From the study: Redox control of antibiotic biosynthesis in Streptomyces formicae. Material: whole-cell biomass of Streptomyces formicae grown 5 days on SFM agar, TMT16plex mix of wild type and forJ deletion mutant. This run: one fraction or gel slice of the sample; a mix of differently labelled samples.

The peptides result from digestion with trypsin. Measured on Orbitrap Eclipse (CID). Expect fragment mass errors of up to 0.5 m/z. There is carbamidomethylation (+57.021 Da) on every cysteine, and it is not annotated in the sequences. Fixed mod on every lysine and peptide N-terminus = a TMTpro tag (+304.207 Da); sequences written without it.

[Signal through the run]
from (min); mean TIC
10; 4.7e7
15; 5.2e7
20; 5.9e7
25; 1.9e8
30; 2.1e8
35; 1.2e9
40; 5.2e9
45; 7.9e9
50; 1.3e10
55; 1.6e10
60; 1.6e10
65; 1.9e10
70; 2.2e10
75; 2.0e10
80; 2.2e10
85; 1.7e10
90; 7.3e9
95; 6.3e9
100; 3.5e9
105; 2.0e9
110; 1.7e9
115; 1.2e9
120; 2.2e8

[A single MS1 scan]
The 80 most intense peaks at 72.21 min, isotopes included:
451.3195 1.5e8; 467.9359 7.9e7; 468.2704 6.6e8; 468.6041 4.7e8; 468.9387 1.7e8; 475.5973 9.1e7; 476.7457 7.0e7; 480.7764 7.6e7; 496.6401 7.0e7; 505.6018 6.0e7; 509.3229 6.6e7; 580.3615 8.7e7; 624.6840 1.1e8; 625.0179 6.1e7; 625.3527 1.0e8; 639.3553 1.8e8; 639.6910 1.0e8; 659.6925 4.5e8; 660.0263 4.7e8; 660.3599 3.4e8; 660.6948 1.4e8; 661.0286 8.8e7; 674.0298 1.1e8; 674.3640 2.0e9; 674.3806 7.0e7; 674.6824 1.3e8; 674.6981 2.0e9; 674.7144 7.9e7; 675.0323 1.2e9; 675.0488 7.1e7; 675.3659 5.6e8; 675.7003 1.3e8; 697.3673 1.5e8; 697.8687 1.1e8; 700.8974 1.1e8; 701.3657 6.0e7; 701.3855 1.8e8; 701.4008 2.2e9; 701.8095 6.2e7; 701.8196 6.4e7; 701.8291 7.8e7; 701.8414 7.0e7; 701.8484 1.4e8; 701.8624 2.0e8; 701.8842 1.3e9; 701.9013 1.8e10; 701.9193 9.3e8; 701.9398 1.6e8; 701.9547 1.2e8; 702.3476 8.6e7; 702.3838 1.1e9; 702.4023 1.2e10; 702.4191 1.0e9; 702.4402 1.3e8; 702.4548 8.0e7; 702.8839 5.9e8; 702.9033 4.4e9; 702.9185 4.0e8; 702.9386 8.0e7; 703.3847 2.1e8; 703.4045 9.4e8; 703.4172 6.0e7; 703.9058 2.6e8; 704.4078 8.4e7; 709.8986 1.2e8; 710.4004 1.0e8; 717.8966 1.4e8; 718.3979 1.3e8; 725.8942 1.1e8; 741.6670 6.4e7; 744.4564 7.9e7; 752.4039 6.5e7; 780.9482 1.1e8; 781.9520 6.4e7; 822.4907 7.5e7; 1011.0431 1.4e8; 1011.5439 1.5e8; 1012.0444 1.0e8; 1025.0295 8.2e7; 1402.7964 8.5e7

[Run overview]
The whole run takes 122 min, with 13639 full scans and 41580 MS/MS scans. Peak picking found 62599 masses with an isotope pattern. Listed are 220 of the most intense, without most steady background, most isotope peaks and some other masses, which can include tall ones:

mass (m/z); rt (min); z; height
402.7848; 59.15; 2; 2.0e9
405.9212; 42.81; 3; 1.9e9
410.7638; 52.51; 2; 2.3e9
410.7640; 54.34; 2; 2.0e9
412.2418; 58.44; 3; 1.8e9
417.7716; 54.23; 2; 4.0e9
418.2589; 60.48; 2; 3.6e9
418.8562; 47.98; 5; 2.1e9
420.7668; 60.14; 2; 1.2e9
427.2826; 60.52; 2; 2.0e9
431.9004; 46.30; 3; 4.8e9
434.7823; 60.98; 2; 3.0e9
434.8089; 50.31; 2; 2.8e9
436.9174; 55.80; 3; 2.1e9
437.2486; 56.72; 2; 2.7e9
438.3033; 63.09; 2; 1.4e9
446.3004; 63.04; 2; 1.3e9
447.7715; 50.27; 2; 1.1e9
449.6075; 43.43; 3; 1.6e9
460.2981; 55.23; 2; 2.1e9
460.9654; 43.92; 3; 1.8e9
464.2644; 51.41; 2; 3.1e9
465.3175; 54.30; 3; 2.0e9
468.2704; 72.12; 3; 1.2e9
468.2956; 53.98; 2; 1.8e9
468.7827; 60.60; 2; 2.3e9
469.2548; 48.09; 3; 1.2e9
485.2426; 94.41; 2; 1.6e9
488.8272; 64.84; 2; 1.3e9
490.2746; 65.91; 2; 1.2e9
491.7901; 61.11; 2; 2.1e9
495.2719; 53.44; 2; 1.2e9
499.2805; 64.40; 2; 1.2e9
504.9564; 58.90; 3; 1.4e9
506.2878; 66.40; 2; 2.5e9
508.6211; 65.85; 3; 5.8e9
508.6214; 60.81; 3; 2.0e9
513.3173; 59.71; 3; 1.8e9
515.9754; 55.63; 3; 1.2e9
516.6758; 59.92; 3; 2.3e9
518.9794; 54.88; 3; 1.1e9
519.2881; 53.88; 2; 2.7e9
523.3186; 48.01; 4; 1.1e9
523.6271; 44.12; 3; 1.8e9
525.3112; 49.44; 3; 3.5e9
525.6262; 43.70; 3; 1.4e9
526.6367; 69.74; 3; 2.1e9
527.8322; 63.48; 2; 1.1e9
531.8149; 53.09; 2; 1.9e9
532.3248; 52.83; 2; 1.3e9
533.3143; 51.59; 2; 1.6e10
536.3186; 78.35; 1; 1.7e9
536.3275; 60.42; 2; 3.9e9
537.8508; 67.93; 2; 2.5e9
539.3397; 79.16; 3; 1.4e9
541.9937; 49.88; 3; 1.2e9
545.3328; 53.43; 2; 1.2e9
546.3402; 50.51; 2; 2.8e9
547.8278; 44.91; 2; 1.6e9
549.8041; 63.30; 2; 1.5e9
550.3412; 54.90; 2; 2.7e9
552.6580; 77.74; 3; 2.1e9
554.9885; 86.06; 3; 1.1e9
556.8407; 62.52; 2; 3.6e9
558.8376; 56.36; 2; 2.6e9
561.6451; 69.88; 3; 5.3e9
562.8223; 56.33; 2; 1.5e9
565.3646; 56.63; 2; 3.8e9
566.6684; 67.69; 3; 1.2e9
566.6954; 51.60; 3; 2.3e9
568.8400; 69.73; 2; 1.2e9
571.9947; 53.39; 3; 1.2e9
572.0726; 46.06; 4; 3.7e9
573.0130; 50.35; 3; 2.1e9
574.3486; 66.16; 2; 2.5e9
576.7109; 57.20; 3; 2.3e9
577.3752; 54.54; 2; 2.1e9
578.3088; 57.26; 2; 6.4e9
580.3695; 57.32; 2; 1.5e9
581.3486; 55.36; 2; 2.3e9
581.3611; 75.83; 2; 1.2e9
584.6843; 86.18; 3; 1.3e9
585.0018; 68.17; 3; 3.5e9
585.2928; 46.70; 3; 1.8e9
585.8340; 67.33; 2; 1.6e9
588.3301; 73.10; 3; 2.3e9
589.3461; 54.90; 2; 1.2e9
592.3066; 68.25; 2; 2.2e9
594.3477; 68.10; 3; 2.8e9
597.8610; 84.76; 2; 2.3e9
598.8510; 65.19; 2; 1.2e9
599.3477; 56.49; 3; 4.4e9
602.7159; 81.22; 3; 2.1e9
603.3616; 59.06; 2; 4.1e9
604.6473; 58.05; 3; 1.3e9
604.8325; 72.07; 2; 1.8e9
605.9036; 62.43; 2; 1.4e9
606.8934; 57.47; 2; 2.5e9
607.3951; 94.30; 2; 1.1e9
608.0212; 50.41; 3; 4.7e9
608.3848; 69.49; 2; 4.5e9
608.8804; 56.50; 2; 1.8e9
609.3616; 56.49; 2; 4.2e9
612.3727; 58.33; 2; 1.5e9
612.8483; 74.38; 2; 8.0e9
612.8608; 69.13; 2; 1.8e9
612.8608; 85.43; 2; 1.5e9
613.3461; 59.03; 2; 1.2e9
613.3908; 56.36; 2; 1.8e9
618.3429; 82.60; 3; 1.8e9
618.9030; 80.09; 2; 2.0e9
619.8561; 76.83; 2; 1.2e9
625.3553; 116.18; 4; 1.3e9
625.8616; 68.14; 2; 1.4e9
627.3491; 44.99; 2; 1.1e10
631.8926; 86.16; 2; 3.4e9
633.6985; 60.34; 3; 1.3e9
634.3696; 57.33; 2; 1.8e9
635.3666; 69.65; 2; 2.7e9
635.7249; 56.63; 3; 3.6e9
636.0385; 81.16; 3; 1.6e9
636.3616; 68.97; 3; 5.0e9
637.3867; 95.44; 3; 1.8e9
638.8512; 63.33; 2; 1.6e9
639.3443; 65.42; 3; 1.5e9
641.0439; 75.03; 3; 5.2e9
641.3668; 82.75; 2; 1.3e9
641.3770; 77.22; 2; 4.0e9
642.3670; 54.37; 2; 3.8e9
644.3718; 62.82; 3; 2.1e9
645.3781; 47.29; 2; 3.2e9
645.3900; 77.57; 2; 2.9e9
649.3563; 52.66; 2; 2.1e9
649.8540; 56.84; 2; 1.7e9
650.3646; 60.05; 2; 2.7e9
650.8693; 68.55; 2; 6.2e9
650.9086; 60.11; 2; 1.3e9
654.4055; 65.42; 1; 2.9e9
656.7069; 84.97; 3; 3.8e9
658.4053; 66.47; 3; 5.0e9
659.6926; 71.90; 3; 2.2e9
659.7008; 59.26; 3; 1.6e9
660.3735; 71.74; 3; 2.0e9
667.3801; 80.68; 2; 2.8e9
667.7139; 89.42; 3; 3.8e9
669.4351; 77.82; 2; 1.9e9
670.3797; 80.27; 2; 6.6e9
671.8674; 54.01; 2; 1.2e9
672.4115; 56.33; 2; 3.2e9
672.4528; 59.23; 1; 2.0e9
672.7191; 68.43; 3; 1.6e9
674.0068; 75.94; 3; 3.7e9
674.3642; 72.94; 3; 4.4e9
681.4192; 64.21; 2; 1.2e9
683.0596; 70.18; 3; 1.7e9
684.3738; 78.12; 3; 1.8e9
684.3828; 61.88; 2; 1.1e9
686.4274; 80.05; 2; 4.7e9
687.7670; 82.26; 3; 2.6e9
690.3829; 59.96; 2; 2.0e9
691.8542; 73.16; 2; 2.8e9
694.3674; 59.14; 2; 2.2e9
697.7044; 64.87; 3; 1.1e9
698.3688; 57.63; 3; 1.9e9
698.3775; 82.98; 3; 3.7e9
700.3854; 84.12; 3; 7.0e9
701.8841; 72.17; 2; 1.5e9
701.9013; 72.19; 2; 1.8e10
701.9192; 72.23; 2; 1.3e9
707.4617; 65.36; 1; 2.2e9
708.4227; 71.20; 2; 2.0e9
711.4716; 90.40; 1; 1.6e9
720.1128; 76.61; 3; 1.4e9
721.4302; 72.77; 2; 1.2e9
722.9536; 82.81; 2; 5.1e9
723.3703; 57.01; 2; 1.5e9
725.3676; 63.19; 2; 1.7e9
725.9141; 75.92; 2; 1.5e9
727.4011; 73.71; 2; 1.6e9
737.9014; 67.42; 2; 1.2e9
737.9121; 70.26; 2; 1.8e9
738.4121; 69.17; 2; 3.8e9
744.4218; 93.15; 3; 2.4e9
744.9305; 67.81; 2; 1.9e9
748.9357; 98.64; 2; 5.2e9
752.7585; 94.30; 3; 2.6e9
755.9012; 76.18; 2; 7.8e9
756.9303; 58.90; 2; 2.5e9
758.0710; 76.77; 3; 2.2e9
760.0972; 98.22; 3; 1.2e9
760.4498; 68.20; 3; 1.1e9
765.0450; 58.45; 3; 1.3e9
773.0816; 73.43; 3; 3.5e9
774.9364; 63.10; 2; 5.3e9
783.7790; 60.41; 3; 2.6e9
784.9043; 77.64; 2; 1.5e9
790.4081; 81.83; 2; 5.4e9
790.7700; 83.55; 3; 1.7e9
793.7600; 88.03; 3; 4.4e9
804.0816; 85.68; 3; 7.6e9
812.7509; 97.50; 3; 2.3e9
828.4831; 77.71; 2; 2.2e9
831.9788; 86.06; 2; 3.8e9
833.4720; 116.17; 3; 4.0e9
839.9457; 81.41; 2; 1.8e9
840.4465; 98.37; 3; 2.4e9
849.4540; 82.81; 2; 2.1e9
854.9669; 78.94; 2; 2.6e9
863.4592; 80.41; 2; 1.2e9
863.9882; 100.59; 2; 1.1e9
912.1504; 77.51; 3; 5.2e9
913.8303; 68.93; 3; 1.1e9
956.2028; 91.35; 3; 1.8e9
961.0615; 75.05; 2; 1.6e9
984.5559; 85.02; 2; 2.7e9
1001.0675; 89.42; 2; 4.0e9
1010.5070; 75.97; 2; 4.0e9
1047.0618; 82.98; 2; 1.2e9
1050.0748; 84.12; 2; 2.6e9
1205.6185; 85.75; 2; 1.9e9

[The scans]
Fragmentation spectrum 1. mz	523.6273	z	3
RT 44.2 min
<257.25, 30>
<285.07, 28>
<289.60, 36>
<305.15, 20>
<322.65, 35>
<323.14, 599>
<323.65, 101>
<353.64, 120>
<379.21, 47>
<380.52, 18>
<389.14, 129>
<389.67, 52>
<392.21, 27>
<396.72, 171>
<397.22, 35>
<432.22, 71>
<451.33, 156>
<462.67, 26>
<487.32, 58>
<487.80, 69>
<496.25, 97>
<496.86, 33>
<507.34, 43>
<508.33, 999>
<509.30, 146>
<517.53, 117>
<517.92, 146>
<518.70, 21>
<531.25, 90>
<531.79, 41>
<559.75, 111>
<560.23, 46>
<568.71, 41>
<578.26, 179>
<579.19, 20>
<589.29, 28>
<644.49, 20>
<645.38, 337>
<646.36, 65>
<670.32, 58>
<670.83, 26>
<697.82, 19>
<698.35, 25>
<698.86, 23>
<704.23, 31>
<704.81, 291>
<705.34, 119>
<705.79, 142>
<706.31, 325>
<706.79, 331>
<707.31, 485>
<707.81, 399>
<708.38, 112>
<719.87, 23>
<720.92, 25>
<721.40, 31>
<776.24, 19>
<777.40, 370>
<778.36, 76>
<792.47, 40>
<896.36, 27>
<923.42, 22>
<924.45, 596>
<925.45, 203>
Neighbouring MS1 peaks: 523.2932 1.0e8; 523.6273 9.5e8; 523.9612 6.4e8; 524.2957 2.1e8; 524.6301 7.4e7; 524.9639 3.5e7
Ion assignments:
y1	451.33
y2	508.33
y3	645.38
y3 2+	323.14
y4	792.47
y4 2+	396.72
y6 2+	496.25
y8 2+	589.29
b1	392.21
b3	578.26
b4	706.31
b4 2+	353.64
b5	777.40
b5 2+	389.14
b6	924.45
b7 2+	531.25
b8 2+	559.75
precursor-H2O 3+	517.92
y2 isotope	509.30
b3 isotope	579.19
y3 isotope	646.36
b5 isotope	778.36
b6 isotope	925.45
Sequences that fit:
1. SGEQAFHGK | 99%

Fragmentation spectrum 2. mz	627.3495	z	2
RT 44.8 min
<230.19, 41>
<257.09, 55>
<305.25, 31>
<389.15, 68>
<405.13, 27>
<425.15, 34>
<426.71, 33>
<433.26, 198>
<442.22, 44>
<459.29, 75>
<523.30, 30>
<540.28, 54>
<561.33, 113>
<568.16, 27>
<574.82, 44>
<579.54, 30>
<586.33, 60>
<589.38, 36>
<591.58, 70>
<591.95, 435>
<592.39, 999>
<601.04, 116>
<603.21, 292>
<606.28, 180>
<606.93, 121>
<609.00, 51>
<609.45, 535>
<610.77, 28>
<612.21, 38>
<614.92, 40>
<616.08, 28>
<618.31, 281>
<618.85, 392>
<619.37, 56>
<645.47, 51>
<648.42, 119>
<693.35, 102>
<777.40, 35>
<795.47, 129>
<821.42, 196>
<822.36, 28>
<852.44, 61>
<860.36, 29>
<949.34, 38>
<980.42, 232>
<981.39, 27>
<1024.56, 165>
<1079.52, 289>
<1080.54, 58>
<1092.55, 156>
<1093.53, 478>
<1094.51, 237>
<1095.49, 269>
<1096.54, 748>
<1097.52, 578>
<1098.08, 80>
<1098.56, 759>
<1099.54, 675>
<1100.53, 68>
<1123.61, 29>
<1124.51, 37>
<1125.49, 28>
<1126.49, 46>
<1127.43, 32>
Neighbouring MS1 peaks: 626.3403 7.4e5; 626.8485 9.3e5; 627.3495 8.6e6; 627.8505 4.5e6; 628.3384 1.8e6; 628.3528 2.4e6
Ion assignments:
y4	459.29
y4 2+	230.19
y5	606.28
y6	693.35
y7	821.42
b1	433.26
b2	561.33
b3	648.42
b4	795.47
b5	852.44
b6	980.42
b7	1079.52
y2-NH3	257.09
y4-NH3	442.22
y5-NH3	589.38
b4-H2O	777.40
precursor-H2O 2+	618.31
y7 isotope	822.36
b6 isotope	981.39
b7 isotope	1080.54
Sequences that fit:
1. QQSFGQVR | 99%

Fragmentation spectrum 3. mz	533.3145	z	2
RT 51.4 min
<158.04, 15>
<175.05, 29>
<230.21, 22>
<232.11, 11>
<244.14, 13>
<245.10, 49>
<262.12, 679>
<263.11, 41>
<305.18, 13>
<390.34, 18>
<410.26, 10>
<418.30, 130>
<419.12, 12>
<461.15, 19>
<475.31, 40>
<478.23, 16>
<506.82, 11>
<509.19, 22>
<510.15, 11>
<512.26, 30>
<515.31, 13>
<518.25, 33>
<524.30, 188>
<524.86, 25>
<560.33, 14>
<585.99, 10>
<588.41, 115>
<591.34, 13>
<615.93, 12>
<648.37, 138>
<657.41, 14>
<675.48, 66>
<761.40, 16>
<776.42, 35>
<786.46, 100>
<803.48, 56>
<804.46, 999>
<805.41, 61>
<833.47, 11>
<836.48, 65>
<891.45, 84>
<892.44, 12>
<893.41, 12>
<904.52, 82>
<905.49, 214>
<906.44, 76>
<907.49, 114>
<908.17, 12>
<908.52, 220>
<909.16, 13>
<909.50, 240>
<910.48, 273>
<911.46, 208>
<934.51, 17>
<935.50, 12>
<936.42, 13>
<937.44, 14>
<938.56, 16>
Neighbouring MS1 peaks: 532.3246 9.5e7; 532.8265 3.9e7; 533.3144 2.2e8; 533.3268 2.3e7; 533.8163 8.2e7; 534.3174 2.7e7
Ion assignments:
y1	175.05
y2	262.12
y6	648.37
b1	418.30
b2	475.31
b3	588.41
b4	675.48
b5	804.46
b6	891.45
y2-NH3	245.10
b5-H2O	786.46
a5	776.42
precursor-H2O 2+	524.30
b1 isotope	419.12
b5 isotope	805.41
b6 isotope	892.44
Sequences that fit:
1. LGISESR | 98%

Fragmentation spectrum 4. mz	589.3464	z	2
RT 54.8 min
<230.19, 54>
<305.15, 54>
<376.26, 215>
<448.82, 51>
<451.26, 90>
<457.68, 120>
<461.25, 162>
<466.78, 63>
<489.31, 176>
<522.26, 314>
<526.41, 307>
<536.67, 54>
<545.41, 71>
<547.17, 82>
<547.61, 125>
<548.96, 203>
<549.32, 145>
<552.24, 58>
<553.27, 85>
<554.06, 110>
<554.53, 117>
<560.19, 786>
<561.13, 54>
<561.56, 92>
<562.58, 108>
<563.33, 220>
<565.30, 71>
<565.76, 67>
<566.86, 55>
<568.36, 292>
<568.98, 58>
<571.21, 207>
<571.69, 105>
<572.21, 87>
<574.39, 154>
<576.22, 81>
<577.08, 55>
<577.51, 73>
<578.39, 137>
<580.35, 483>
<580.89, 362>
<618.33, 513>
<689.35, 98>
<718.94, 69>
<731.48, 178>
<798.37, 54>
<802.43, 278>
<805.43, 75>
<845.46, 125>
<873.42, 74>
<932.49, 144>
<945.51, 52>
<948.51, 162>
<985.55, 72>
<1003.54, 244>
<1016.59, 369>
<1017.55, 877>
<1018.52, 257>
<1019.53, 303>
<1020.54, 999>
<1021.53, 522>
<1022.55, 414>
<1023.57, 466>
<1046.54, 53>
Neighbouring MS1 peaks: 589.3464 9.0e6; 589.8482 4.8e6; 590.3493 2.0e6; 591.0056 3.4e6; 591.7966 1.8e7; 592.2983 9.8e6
Ion assignments:
y6	618.33
y7	731.48
y8	802.43
b1	376.26
b7	932.49
b8	1003.54
b8-H2O	985.55
precursor-H2O 2+	580.35
Sequences that fit:
1. AALGDVTAR | 90%
2. ALELNSAR | 5%

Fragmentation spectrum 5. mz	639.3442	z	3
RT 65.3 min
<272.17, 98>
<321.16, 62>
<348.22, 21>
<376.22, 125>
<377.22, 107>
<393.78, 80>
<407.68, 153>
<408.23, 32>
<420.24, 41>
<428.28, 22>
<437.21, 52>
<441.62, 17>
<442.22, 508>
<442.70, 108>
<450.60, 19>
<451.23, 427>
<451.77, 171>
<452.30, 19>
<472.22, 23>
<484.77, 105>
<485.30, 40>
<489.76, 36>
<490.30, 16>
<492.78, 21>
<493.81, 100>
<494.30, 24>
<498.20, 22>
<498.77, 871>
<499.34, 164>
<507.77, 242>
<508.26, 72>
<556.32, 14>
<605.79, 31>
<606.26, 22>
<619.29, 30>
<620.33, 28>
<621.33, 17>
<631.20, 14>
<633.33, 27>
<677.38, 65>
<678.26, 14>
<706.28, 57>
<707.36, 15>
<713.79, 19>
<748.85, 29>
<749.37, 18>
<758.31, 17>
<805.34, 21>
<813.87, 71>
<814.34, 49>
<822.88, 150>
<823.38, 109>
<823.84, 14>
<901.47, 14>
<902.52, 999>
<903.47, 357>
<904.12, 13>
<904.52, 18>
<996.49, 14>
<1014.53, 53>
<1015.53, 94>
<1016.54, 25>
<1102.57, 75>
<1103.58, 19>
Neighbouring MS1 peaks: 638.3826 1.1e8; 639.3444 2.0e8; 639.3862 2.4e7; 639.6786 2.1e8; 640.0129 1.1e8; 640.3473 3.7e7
Ion assignments:
y2	272.17
y4	472.22
y5	619.29
y6	706.28
y7	805.34
y8	902.52
y8 2+	451.77
y9	1015.53
y10	1102.57
y14 2+	748.85
b1	420.24
b4	677.38
b5	814.34
b5 2+	407.68
b6	901.47
b6 2+	451.23
b7	1014.53
b7 2+	507.77
b9 2+	605.79
b13 2+	822.88
b7-H2O 2+	498.77
b13-H2O 2+	813.87
b4 isotope	678.26
y6 isotope	707.36
y8 isotope	903.47
y9 isotope	1016.54
y10 isotope	1103.58
Sequences that fit:
1. DVTGHSIPVSFAEPR | 99%

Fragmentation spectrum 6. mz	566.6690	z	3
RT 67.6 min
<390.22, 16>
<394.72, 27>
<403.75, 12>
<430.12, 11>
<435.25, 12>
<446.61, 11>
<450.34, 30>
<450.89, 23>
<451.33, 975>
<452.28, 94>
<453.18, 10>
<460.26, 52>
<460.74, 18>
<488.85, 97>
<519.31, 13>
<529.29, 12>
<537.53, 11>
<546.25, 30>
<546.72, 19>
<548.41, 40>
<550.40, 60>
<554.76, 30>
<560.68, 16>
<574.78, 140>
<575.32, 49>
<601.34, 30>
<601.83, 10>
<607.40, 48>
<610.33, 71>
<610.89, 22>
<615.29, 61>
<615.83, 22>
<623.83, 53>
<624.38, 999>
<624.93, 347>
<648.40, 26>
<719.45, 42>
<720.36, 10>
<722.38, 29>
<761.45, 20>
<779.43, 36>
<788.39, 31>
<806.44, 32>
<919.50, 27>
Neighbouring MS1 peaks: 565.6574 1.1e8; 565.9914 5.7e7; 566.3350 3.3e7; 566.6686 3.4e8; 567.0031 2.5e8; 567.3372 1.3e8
Ion assignments:
y1	451.33
y2	550.40
y3	607.40
y4	722.38
y5	779.43
b3	648.40
b4	719.45
b5	806.44
b6	919.50
b6 2+	460.26
b7 2+	488.85
b8 2+	546.25
b9 2+	574.78
b10 2+	624.38
b5-H2O	788.39
b5-H2O 2+	394.72
b10-H2O 2+	615.29
y1 isotope	452.28
b4 isotope	720.36
Sequences that fit:
1. TIEASLGDGVK | 99%

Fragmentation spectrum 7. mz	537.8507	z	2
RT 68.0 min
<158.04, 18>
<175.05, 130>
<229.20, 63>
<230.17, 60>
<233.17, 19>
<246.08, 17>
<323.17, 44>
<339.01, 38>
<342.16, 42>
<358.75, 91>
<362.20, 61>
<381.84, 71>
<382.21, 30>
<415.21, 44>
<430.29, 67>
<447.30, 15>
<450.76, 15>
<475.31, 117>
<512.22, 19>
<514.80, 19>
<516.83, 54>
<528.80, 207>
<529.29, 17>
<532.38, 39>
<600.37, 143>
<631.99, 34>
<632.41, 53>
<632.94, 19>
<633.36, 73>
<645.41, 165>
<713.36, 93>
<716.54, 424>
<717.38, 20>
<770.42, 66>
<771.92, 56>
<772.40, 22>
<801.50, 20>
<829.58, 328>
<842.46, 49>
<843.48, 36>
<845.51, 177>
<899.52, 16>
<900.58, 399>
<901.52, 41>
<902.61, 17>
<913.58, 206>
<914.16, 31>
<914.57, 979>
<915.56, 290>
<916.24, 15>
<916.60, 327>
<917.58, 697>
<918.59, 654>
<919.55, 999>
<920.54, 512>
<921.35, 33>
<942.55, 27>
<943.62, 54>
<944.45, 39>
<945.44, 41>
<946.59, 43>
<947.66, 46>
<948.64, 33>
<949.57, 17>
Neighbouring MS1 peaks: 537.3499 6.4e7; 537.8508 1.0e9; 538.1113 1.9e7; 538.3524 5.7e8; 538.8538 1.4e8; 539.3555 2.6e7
Ion assignments:
y1	175.05
y4	430.29
y6	600.37
y7	713.36
b1	362.20
b2	475.31
b3	532.38
b4	645.41
b5	716.54
b6	829.58
b7	900.58
y2-NH3	229.20
y3-NH3	342.16
a2	447.30
precursor-H2O 2+	528.80
b5 isotope	717.38
b7 isotope	901.52
Sequences that fit:
1. GIGLAIAR | 70%
2. GLGLAIAR | 15%
3. GLGLALAR | 15%

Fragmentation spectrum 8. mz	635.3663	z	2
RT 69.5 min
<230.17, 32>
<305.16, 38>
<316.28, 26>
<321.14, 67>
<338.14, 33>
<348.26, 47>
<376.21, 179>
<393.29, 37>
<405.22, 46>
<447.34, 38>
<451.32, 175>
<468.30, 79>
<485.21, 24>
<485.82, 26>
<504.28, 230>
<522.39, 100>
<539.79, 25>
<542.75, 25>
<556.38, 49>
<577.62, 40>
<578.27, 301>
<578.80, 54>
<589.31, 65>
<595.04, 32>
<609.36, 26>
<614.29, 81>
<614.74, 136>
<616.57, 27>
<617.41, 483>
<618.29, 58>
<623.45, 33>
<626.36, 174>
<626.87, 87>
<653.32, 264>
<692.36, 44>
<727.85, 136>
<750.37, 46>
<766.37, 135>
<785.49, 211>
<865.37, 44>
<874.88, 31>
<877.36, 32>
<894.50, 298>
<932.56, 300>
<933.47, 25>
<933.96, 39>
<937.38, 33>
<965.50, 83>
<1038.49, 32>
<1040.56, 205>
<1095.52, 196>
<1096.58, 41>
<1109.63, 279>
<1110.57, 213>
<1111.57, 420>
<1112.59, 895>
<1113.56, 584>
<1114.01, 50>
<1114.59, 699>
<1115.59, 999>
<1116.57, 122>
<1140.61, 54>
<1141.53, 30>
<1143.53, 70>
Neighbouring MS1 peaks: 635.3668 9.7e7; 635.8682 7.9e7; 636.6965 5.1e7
Ion assignments:
y2	338.14
y3	485.21
y4	556.38
y5	653.32
y6	766.37
y7	894.50
b1	376.21
b2	504.28
b3	617.41
b5	785.49
b6	932.56
b7	1095.52
y2-NH3	321.14
y3-NH3	468.30
y7-NH3	877.36
a1	348.26
a3	589.31
precursor-H2O 2+	626.36
b3 isotope	618.29
b6 isotope	933.47
b7 isotope	1096.58
Sequences that fit:
1. AQLPAFYR | 99%

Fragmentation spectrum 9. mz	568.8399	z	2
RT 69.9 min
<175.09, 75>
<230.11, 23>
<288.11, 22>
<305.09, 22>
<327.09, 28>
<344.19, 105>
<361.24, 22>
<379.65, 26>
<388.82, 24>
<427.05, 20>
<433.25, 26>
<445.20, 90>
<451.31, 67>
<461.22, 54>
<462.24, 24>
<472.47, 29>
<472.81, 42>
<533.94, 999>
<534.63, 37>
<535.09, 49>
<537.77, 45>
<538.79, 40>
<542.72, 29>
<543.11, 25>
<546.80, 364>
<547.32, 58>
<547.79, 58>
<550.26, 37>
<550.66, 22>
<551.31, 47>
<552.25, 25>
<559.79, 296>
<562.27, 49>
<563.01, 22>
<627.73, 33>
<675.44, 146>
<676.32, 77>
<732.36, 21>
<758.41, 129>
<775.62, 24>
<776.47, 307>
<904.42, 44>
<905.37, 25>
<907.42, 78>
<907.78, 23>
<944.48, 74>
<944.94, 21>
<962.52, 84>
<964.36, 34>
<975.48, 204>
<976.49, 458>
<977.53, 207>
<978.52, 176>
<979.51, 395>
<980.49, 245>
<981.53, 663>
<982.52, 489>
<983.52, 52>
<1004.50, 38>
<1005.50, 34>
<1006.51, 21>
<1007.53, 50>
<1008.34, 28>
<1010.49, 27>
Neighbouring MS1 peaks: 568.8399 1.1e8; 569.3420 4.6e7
Ion assignments:
y1	175.09
y2	361.24
y3	462.24
y4 2+	288.11
b2	461.22
b3	562.27
b4	675.44
b5	776.47
b6	962.52
y2-NH3	344.19
y3-NH3	445.20
b6-H2O	944.48
a2	433.25
b5-H2O or y6-NH3	758.41
precursor-H2O 2+	559.79
Sequences that fit:
1. GVTLTWR | 99%

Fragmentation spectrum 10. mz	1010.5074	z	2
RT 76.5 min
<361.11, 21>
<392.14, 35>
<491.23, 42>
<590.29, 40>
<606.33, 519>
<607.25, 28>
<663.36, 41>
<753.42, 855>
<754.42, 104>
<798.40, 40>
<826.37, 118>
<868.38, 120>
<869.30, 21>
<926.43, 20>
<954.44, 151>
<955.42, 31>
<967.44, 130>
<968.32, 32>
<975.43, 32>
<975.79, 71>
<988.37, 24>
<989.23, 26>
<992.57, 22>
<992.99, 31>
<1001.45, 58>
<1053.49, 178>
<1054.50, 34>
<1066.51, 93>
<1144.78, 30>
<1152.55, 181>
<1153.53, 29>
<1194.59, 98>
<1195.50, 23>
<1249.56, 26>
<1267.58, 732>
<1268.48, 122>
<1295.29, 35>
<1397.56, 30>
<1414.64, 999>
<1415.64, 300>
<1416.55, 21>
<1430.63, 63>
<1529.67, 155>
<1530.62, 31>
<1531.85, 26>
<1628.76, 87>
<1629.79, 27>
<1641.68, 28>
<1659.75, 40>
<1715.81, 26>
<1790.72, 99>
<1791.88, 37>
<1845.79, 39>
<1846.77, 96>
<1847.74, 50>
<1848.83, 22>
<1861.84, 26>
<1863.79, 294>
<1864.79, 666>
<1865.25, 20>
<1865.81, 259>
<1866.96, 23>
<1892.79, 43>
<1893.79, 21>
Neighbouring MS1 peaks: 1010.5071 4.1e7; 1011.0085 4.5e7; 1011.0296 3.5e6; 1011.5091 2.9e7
Ion assignments:
y2	361.11
y4	590.29
y5	753.42
y6	868.38
y7	967.44
y8	1066.51
y9	1194.59
y11	1414.64
y12	1529.67
y13	1628.76
b1	392.14
b2	491.23
b3	606.33
b4	663.36
b5	826.37
b6	954.44
b7	1053.49
b8	1152.55
b9	1267.58
b10	1430.63
b12	1659.75
b13	1845.79
y11-NH3	1397.56
b9-H2O	1249.56
b12-H2O	1641.68
a5	798.40
a6	926.43
precursor-H2O 2+	1001.45
b3 isotope	607.25
y5 isotope	754.42
y6 isotope	869.30
b6 isotope	955.42
y7 isotope	968.32
b7 isotope	1054.50
b8 isotope	1153.53
y9 isotope	1195.50
b9 isotope	1268.48
y11 isotope	1415.64
y12 isotope	1530.62
y13 isotope	1629.79
Sequences that fit:
1. SVDGYQVVDYTQWR | 99%

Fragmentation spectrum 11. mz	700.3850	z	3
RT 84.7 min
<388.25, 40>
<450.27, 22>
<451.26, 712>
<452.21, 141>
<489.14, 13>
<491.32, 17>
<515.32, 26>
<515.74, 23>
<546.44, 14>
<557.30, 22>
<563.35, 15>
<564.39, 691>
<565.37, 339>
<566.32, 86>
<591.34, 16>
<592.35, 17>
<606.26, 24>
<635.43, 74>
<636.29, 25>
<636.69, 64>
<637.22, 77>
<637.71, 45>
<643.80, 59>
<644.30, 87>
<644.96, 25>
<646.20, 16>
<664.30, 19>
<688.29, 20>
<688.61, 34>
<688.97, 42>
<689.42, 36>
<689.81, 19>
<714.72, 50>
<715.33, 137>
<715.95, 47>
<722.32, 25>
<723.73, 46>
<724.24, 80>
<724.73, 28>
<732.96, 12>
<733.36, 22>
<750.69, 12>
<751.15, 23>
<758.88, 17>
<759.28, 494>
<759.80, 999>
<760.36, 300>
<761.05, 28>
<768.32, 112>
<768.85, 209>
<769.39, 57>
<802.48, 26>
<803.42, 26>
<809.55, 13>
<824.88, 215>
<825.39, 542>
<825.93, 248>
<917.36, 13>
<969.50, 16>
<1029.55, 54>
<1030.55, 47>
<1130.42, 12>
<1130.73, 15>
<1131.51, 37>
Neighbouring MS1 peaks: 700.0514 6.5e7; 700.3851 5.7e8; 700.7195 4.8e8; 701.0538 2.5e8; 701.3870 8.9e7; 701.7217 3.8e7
Ion assignments:
y1	451.26
y2	564.39
y3	635.43
y4	722.32
b2	606.26
b4	802.48
b6	1029.55
b6 2+	515.32
b9 2+	689.42
b11 2+	768.85
b12 2+	825.39
b11-H2O 2+	759.28
b10-H2O 2+ or b10-NH3 2+	724.24
y1 isotope	452.21
y2 isotope	565.37
y3 isotope	636.29
Sequences that fit:
1. WDPVNLTCSSALK | 99%

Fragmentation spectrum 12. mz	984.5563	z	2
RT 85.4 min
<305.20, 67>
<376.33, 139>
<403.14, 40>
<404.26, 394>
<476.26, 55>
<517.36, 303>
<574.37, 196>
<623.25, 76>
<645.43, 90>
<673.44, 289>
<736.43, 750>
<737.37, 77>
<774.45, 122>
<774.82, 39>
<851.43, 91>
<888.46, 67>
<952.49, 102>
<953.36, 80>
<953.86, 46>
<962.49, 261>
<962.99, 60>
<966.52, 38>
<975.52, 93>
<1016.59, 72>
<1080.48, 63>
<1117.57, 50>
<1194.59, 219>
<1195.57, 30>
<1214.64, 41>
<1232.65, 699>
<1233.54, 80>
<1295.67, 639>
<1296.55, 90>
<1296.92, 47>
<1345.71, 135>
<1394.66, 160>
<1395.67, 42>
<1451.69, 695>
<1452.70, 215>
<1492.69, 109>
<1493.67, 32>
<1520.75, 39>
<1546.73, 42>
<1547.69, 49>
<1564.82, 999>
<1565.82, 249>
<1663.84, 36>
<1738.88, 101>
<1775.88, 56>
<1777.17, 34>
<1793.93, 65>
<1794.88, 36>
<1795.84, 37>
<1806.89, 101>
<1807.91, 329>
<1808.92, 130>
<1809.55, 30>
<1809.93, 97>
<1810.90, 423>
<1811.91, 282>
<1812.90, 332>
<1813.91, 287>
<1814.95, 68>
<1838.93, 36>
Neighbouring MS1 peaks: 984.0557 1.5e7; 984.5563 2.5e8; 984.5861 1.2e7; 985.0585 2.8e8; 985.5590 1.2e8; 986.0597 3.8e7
Ion assignments:
y4	476.26
y5	623.25
y6	736.43
y7	851.43
y8	952.49
y9	1080.48
y10	1194.59
y11	1295.67
y12	1394.66
y13	1451.69
y14	1564.82
b1	404.26
b2	517.36
b3	574.37
b4	673.44
b5	774.45
b6	888.46
b7	1016.59
b8	1117.57
b9	1232.65
b10	1345.71
b11	1492.69
b14	1793.93
y14-H2O	1546.73
b9-H2O	1214.64
b14-H2O	1775.88
a1	376.33
a4	645.43
precursor-H2O 2+	975.52
y6 isotope	737.37
y10 isotope	1195.57
b9 isotope	1233.54
y11 isotope	1296.55
y12 isotope	1395.67
y13 isotope	1452.70
b11 isotope	1493.67
y14 isotope	1565.82
b14 isotope	1794.88
Sequences that fit:
1. VLGVTNQTDLFTTVR | 99%

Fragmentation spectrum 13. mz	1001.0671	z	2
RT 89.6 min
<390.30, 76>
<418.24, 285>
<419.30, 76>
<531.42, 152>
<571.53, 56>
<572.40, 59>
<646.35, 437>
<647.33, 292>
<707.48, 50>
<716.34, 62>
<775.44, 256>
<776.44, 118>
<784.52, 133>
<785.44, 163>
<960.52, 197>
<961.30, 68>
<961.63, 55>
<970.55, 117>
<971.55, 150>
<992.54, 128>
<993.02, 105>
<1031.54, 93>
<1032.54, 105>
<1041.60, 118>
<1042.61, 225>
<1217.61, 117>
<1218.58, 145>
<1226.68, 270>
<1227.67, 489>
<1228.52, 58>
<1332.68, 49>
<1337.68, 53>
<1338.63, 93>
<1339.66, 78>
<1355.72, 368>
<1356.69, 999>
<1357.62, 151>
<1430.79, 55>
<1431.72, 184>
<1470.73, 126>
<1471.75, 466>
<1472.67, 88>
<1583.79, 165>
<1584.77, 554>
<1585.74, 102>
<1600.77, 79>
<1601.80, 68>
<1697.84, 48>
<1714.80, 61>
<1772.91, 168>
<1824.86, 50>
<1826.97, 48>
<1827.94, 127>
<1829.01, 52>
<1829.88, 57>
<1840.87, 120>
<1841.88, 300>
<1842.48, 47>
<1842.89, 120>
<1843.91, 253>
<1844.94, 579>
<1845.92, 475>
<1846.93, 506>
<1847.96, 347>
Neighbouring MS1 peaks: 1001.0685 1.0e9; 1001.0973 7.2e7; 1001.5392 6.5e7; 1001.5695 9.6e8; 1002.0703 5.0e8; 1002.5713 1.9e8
Ion assignments:
y5	571.53
y7	784.52
y9	970.55
y10	1041.60
y12	1226.68
y13	1355.72
y14	1470.73
y15	1583.79
b1	418.24
b2	531.42
b3	646.35
b4	775.44
b6	960.52
b7	1031.54
b9	1217.61
b11	1430.79
b13	1600.77
b15	1826.97
y13-H2O	1337.68
y13-NH3	1338.63
a1	390.30
precursor-NH3 2+	993.02
b1 isotope	419.30
b4 isotope	776.44
y13-NH3 isotope	1339.66
b13 isotope	1601.80
Sequences that fit:
1. LLDEGQAGENVGLLLR | 99%

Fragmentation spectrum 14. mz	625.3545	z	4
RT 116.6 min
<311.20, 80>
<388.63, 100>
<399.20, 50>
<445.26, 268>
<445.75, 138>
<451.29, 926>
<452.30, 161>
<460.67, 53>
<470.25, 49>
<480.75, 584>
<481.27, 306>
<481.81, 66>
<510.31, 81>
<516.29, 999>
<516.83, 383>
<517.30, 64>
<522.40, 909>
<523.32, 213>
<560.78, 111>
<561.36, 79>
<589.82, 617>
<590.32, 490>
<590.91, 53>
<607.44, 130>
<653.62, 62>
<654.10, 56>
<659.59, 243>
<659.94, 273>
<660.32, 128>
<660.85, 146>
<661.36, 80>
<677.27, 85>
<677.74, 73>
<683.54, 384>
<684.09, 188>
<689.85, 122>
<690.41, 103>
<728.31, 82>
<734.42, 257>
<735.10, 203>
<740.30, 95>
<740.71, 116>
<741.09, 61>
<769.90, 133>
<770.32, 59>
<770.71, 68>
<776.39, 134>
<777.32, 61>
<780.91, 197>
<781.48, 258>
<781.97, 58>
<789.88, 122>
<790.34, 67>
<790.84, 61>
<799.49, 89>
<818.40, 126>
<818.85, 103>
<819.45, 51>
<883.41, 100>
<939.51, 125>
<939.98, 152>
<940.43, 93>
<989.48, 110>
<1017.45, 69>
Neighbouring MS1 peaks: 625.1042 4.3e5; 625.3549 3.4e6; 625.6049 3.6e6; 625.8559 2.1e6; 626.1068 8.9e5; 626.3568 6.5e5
Ion assignments:
y1	451.29
y2	522.40
y3 2+	311.20
y7 2+	510.31
y8 2+	560.78
y12 2+	769.90
b4	677.27
b5	776.39
b7 2+	480.75
b8 2+	516.29
b9 2+	589.82
b11 2+	689.85
b12 2+	740.71
b13 2+	789.88
b14 2+	818.40
b15 2+	883.41
b16 2+	939.98
b17 2+	989.48
b13-H2O 2+	780.91
y4 or y11 2+	734.42
y1 isotope	452.30
y2 isotope	523.32
b5 isotope	777.32
Sequences that fit:
1. DADAVLAAFAETVGEIVAK | 99%

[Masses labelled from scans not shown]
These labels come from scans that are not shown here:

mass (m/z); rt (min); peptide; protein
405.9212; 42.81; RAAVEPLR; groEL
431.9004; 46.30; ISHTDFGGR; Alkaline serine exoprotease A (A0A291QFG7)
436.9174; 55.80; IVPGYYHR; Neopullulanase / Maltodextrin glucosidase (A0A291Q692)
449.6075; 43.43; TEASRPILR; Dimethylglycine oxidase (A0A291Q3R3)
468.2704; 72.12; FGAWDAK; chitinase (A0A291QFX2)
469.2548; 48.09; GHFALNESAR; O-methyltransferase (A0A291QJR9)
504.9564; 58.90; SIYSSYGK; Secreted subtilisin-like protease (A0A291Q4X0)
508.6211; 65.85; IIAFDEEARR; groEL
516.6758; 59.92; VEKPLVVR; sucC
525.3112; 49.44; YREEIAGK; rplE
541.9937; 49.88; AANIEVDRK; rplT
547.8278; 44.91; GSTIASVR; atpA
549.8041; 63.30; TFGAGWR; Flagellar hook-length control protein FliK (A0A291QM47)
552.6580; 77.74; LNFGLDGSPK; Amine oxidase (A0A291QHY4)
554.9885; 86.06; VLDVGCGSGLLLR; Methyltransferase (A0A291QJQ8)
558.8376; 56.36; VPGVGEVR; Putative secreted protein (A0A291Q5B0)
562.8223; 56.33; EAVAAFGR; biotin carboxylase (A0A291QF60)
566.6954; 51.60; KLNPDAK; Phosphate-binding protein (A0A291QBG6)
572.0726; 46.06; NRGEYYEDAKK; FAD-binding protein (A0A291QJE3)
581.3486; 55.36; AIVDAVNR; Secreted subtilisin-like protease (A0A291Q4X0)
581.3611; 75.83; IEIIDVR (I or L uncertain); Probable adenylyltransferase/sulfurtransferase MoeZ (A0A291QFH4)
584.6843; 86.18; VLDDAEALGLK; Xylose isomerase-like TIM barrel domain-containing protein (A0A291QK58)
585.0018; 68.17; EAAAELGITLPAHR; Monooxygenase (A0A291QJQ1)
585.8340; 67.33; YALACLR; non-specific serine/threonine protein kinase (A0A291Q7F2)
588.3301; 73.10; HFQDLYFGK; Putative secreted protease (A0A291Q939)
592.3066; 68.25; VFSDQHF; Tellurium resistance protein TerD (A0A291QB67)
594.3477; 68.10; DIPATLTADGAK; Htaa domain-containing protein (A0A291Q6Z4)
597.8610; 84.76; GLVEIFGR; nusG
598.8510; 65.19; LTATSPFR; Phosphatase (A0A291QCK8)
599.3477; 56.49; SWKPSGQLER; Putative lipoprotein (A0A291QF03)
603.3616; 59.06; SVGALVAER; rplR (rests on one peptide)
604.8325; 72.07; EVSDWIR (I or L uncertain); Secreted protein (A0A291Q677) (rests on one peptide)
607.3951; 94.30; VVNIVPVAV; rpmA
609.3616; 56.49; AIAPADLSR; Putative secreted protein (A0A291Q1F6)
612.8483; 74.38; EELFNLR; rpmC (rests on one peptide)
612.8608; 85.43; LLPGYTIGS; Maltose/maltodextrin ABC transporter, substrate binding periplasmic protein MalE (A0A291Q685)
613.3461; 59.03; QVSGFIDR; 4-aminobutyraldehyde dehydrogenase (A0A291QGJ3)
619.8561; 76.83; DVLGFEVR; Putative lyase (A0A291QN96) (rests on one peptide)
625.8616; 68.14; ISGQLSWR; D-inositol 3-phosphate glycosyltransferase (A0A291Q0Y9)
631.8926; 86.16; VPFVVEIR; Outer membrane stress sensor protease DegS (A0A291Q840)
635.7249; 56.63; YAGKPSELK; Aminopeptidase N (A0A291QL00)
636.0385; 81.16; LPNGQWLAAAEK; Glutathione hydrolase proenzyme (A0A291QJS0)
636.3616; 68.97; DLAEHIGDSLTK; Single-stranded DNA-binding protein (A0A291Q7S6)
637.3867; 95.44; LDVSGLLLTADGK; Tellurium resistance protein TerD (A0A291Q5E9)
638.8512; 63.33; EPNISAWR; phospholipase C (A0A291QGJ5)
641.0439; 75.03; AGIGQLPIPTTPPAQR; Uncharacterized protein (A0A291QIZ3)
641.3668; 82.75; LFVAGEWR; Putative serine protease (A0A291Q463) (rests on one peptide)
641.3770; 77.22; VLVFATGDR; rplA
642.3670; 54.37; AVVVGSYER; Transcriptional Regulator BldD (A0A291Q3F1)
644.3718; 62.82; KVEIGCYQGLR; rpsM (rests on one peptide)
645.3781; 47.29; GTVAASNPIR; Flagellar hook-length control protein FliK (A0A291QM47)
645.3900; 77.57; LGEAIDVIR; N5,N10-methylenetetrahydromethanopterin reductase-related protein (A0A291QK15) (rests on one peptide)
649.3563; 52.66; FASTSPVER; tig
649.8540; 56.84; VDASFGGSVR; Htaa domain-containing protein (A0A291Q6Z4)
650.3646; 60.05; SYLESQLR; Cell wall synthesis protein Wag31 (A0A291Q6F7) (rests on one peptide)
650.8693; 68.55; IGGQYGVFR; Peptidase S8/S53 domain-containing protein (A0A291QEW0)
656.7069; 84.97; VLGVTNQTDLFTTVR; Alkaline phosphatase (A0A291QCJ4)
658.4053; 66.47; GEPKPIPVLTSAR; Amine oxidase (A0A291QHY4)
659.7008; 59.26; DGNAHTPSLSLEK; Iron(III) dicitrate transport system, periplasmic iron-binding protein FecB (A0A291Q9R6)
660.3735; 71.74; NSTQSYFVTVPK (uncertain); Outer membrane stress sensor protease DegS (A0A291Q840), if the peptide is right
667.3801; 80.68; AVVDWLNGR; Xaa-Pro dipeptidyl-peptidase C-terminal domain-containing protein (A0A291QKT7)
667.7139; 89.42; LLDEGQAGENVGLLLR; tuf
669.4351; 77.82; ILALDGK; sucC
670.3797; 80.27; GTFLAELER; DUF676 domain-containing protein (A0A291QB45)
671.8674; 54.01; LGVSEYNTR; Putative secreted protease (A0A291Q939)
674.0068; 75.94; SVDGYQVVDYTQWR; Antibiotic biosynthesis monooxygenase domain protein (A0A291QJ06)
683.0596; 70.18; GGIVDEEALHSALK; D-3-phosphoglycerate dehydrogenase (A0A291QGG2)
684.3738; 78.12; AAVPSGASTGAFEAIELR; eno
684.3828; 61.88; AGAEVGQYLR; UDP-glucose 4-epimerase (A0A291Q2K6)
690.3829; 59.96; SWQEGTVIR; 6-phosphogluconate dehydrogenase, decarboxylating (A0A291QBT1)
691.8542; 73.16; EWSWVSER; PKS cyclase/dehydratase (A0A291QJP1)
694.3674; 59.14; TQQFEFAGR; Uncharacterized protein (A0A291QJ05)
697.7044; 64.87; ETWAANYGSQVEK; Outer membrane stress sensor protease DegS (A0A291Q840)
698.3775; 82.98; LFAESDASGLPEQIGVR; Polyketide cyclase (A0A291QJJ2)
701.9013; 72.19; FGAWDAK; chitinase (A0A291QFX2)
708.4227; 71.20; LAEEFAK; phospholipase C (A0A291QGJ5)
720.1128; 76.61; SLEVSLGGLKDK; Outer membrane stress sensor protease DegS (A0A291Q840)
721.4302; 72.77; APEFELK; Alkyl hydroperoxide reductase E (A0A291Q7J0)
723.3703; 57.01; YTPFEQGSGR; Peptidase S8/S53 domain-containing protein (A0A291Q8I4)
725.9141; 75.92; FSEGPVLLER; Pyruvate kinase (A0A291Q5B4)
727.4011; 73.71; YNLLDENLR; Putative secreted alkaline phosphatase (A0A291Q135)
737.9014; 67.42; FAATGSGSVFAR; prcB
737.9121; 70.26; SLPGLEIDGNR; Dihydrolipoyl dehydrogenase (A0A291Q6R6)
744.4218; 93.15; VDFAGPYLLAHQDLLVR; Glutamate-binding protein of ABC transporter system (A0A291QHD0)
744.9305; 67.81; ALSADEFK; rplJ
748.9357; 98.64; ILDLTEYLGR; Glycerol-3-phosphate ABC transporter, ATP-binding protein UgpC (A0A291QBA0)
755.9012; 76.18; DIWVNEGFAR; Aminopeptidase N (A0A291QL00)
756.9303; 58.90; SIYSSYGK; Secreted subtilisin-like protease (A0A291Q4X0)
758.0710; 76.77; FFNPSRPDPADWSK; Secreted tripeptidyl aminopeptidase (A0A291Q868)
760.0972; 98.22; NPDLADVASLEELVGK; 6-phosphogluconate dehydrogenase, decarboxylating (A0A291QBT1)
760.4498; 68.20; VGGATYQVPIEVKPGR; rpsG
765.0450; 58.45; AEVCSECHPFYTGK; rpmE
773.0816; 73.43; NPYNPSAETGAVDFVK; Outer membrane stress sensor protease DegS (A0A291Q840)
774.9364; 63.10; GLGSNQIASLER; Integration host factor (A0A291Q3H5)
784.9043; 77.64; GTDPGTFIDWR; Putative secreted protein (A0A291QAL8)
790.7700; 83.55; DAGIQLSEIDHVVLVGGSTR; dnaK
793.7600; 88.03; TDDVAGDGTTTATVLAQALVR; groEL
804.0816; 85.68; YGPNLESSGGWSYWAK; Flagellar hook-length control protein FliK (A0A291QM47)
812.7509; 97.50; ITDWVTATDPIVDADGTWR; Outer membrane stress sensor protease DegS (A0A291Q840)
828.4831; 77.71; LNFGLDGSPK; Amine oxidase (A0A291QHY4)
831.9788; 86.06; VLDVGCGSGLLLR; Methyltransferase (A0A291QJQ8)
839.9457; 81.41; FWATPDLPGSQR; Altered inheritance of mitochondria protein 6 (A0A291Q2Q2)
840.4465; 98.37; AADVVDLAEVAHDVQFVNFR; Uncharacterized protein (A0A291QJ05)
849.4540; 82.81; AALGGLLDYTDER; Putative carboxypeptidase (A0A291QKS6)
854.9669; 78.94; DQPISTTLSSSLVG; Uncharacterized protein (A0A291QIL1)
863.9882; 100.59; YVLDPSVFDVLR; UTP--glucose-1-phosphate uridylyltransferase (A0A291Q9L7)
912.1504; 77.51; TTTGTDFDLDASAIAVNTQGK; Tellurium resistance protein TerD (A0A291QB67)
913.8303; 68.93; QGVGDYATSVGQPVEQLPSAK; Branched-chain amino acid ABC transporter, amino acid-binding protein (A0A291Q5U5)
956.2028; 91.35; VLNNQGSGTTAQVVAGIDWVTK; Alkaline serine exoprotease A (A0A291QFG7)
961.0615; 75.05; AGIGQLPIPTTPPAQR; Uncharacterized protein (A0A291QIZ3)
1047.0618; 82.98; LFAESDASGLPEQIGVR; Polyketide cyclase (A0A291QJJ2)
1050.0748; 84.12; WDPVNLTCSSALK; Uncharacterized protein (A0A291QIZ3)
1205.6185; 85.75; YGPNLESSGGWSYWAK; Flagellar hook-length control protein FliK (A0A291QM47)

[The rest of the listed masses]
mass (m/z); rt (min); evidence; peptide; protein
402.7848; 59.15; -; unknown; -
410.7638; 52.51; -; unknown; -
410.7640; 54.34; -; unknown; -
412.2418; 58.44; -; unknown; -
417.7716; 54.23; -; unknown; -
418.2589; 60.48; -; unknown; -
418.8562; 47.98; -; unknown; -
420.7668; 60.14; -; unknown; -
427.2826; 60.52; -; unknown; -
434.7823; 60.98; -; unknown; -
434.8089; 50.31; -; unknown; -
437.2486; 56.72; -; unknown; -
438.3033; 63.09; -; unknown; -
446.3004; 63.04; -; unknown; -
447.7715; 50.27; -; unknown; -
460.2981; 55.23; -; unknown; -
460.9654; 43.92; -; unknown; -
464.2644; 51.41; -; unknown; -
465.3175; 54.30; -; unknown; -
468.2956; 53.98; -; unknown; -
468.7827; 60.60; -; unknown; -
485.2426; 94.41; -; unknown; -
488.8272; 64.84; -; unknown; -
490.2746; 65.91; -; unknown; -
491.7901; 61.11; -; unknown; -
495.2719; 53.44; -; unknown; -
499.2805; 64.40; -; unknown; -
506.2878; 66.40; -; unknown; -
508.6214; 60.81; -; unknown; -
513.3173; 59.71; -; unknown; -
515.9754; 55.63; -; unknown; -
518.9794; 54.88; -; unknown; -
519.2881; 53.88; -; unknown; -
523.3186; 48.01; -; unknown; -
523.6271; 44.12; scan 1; SGEQAFHGK; DUF676 domain-containing protein (A0A291QB45)
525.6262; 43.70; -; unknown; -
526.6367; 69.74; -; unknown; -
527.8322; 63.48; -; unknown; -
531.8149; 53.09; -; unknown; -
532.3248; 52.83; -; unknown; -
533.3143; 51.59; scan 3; LGISESR; Integration host factor (A0A291Q3H5)
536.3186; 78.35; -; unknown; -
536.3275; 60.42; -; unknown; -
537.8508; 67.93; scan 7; GIGLAIAR (I or L uncertain); 3-oxoacyl-[acyl-carrier-protein] reductase (A0A291Q5D0)
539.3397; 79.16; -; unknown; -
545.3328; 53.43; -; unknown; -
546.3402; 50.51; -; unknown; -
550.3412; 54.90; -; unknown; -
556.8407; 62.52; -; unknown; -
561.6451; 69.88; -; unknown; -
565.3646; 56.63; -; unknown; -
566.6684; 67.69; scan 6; TIEASLGDGVK; N-acetylneuraminate synthase (A0A291QES1)
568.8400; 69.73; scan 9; GVTLTWR; Ring canal kelch-like protein (A0A291Q108)
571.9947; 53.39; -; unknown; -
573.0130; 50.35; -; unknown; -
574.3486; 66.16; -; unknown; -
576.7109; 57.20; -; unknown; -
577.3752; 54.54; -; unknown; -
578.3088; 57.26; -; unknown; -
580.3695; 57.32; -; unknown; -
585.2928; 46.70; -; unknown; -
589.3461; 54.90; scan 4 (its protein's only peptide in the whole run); AALGDVTAR; Amino acid adenylation domain-containing protein (A0ABY3WPM5) (rests on one peptide)
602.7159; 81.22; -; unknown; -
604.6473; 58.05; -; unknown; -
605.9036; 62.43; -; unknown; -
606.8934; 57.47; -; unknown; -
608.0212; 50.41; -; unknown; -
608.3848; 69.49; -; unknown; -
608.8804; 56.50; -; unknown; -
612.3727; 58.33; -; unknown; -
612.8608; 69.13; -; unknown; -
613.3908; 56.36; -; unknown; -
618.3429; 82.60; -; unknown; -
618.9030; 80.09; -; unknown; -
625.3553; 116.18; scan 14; DADAVLAAFAETVGEIVAK; DNA-binding protein HU 1 (A0A291Q9G9)
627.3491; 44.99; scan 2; QQSFGQVR; Tellurium resistance protein TerD (A0A291Q782)
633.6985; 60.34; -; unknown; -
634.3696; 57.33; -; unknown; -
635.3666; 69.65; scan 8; AQLPAFYR; Peptidase M6-like domain-containing protein (A0A291QND1)
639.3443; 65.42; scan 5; DVTGHSIPVSFAEPR; UDP-glucose 4-epimerase (A0A291Q2J6)
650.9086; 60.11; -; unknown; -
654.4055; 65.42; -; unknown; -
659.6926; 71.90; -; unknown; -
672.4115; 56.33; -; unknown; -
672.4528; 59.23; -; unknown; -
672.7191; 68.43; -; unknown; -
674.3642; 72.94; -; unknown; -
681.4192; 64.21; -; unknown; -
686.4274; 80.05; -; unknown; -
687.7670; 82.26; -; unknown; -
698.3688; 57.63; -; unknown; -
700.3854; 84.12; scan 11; WDPVNLTCSSALK; Uncharacterized protein (A0A291QIZ3)
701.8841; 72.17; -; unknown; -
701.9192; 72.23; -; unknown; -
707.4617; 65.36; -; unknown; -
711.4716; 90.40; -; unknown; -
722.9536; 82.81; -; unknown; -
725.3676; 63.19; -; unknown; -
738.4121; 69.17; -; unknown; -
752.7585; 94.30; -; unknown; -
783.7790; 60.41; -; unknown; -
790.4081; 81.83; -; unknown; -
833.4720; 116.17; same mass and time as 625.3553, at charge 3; DADAVLAAFAETVGEIVAK; DNA-binding protein HU 1 (A0A291Q9G9)
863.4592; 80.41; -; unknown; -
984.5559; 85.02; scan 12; VLGVTNQTDLFTTVR; Alkaline phosphatase (A0A291QCJ4)
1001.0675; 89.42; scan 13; LLDEGQAGENVGLLLR; tuf
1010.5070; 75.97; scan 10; SVDGYQVVDYTQWR; Antibiotic biosynthesis monooxygenase domain protein (A0A291QJ06)

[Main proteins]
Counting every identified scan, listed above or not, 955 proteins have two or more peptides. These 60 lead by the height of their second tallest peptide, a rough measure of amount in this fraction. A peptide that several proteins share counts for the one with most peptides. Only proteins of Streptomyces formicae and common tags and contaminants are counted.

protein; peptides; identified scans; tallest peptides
Integration host factor (KY5_1263c, A0A291Q3H5); 3; 21; 1.6e10 5.3e9 8.6e7
Tellurium resistance protein TerD (KY5_3687, A0A291QB67); 10; 85; 1.2e10 5.2e9 2.2e9
Uncharacterized protein (KY5_6405c, A0A291QIZ3); 13; 81; 7.0e9 5.2e9 5.4e8
Chaperonin GroEL (groEL, A0A291QB28); 27; 142; 5.8e9 4.4e9 1.9e9
Aminopeptidase N (KY5_7107c, A0A291QL00); 12; 24; 7.8e9 3.6e9 2.3e8
Outer membrane stress sensor protease DegS (KY5_2774, A0A291Q840); 28; 76; 3.5e9 3.4e9 2.3e9
Flagellar hook-length control protein FliK (KY5_7610, A0A291QM47); 16; 145; 7.6e9 3.2e9 1.5e9
Secreted subtilisin-like protease (KY5_1731, A0A291Q4X0); 8; 22; 2.5e9 2.3e9 8.7e8
Amine oxidase (KY5_6313, A0A291QHY4); 13; 38; 5.0e9 2.2e9 9.3e8
Uncharacterized protein (KY5_6407c, A0A291QJ05); 10; 31; 2.4e9 2.2e9 4.9e8
Succinate--CoA ligase [ADP-forming] subunit beta (sucC, A0A291QEH8); 6; 15; 2.3e9 1.9e9 2.2e8
Alkaline serine exoprotease A (KY5_5185, A0A291QFG7); 10; 56; 4.8e9 1.8e9 1.9e8
DUF676 domain-containing protein (KY5_3666, A0A291QB45); 10; 25; 6.6e9 1.8e9 5.1e8
Chaperone protein DnaK (dnaK, A0A291QBS4); 14; 38; 2.3e9 1.7e9 8.3e8
Htaa domain-containing protein (KY5_2268c, A0A291Q6Z4); 6; 17; 2.8e9 1.7e9 6.9e7
phospholipase C (KY5_5660, A0A291QGJ5); 8; 21; 2.0e9 1.6e9 9.8e8
Putative secreted protease (KY5_3060c, A0A291Q939); 10; 30; 2.3e9 1.2e9 1.1e9
6-phosphogluconate dehydrogenase, decarboxylating (KY5_4064, A0A291QBT1); 8; 20; 2.0e9 1.2e9 3.4e8
Dihydrolipoyl dehydrogenase (KY5_2165, A0A291Q6R6); 9; 31; 1.8e9 1.1e9 1.6e8
Transcriptional Regulator BldD (KY5_1272, A0A291Q3F1); 3; 7; 3.8e9 1.1e9 4.3e7
Enolase (eno, A0A291Q9C5); 12; 44; 1.8e9 1.0e9 9.2e8
ATP synthase subunit alpha (atpA, A0A291QG55); 11; 37; 1.6e9 1.0e9 8.9e8
Large ribosomal subunit protein bL20 (rplT, A0A291Q4I2); 4; 12; 1.2e9 1.0e9 4.1e7
Transcription termination/antitermination protein NusG (nusG, A0ABY3WH70); 4; 9; 2.3e9 9.6e8 1.7e7
Peptidase S8/S53 domain-containing protein (KY5_5080, A0A291QEW0); 21; 46; 6.2e9 9.0e8 5.9e8
Putative carboxypeptidase (KY5_7109, A0A291QKS6); 10; 25; 2.1e9 8.9e8 3.4e8
Large ribosomal subunit protein uL1 (rplA, A0A291QDL4); 4; 11; 4.0e9 7.7e8 6.4e8
Putative protease (KY5_3968c, A0A291QBV5); 3; 6; 1.0e9 7.7e8 3.2e6
Citrate synthase (KY5_2891c, A0A291Q874); 3; 11; 9.6e8 7.4e8 9.3e7
Chaperonin GroEL (groEL, A0A291QDT9); 13; 29; 1.9e9 7.1e8 2.3e8
Oligopeptide ABC transporter, periplasmic oligopeptide-binding protein OppA (KY5_5630, A0A291QGG7); 9; 22; 1.0e9 7.1e8 1.7e8
cAMP-binding proteins-catabolite gene activator and regulatory subunit of cAMP-dependent protein kinase (KY5_5379, A0A291QFU9); 8; 17; 8.6e8 7.1e8 2.7e8
Polyribonucleotide nucleotidyltransferase (pnp, A0A291QHG1); 5; 12; 7.7e8 7.1e8 4.6e7
NAD-dependent glyceraldehyde-3-phosphate dehydrogenase (KY5_1871c, A0A291Q5A1); 17; 27; 7.0e8 6.7e8 9.0e7
Methyltransferase (KY5_6657, A0A291QJQ8); 5; 19; 3.8e9 6.7e8 3.3e6
D-inositol 3-phosphate glycosyltransferase (KY5_0165c, A0A291Q0Y9); 7; 16; 1.4e9 6.7e8 2.3e8
UTP--glucose-1-phosphate uridylyltransferase (KY5_3383c, A0A291Q9L7); 3; 10; 1.1e9 6.7e8 2.2e7
Uncharacterized protein (KY5_5377c, A0A291QG26); 2; 6; 9.2e8 6.7e8
Aminopeptidase N (KY5_1178, A0A291Q3X4); 9; 29; 1.0e9 6.6e8 2.0e8
TolB protein (KY5_0227c, A0A291Q171); 10; 25; 7.9e8 6.6e8 1.2e8
DNA-directed RNA polymerase subunit beta' (rpoC, A0A291QEE4); 11; 19; 8.0e8 6.2e8 3.2e8
Zinc carboxypeptidase (KY5_1872c, A0A291Q522); 12; 18; 1.0e9 5.8e8 3.8e8
Pyruvate dehydrogenase E1 component (KY5_2447, A0A291Q7I9); 5; 12; 8.4e8 5.7e8 2.5e8
Alkaline phosphatase (KY5_4199c, A0A291QCJ4); 18; 156; 3.8e9 5.6e8 4.9e8
Elongation factor Tu (tuf, A0A291QDM5); 15; 58; 4.0e9 5.6e8 2.1e8
ATP-dependent Clp protease ATP-binding subunit (J4032_02715, A0ABY3WDC2); 8; 16; 5.6e8 5.5e8 5.3e8
Transketolase (KY5_1859, A0A291Q5W8); 6; 10; 9.0e8 5.5e8 2.9e7
Branched-chain amino acid ABC transporter, amino acid-binding protein (KY5_1964, A0A291Q5U5); 13; 28; 1.1e9 5.3e8 1.7e8
Aldehyde dehydrogenase, PaaZ (KY5_4116c, A0A291QCD0); 8; 11; 6.6e8 5.3e8 8.9e7
Neutral metalloproteinase (KY5_2644, A0A291Q7R8); 5; 15; 9.8e8 5.2e8 2.0e8
Neutral metalloproteinase (KY5_5586c, A0A291QGJ2); 10; 16; 8.8e8 5.0e8 1.2e8
D-3-phosphoglycerate dehydrogenase (KY5_5674, A0A291QGG2); 6; 16; 1.7e9 4.7e8 5.2e7
4-aminobutyraldehyde dehydrogenase (KY5_5811, A0A291QGJ3); 6; 16; 1.2e9 4.6e8 4.2e8
Catalase-peroxidase (katG, A0A291Q0V3); 12; 23; 7.1e8 4.3e8 1.8e8
Mannose-1-phosphate guanylyltransferase / Phosphomannomutase (KY5_1117c, A0A291Q3S1); 6; 13; 5.4e8 4.3e8 7.5e7
S-adenosylmethionine synthase (metK, A0A291Q450); 6; 10; 1.0e9 4.3e8 9.6e7
Myo-inositol 2-dehydrogenase (KY5_0161c, A0A291Q0G0); 10; 17; 6.4e8 4.2e8 2.6e8
Xaa-Pro dipeptidyl-peptidase C-terminal domain-containing protein (KY5_7108, A0A291QKT7); 5; 12; 2.8e9 4.2e8 4.6e7
Neopullulanase / Maltodextrin glucosidase (KY5_2221c, A0A291Q692); 7; 19; 2.1e9 4.1e8 1.4e8
Collagen alpha 1(I) chain (KY5_5320c, A0A291QFK4); 2; 4; 4.2e8 4.1e8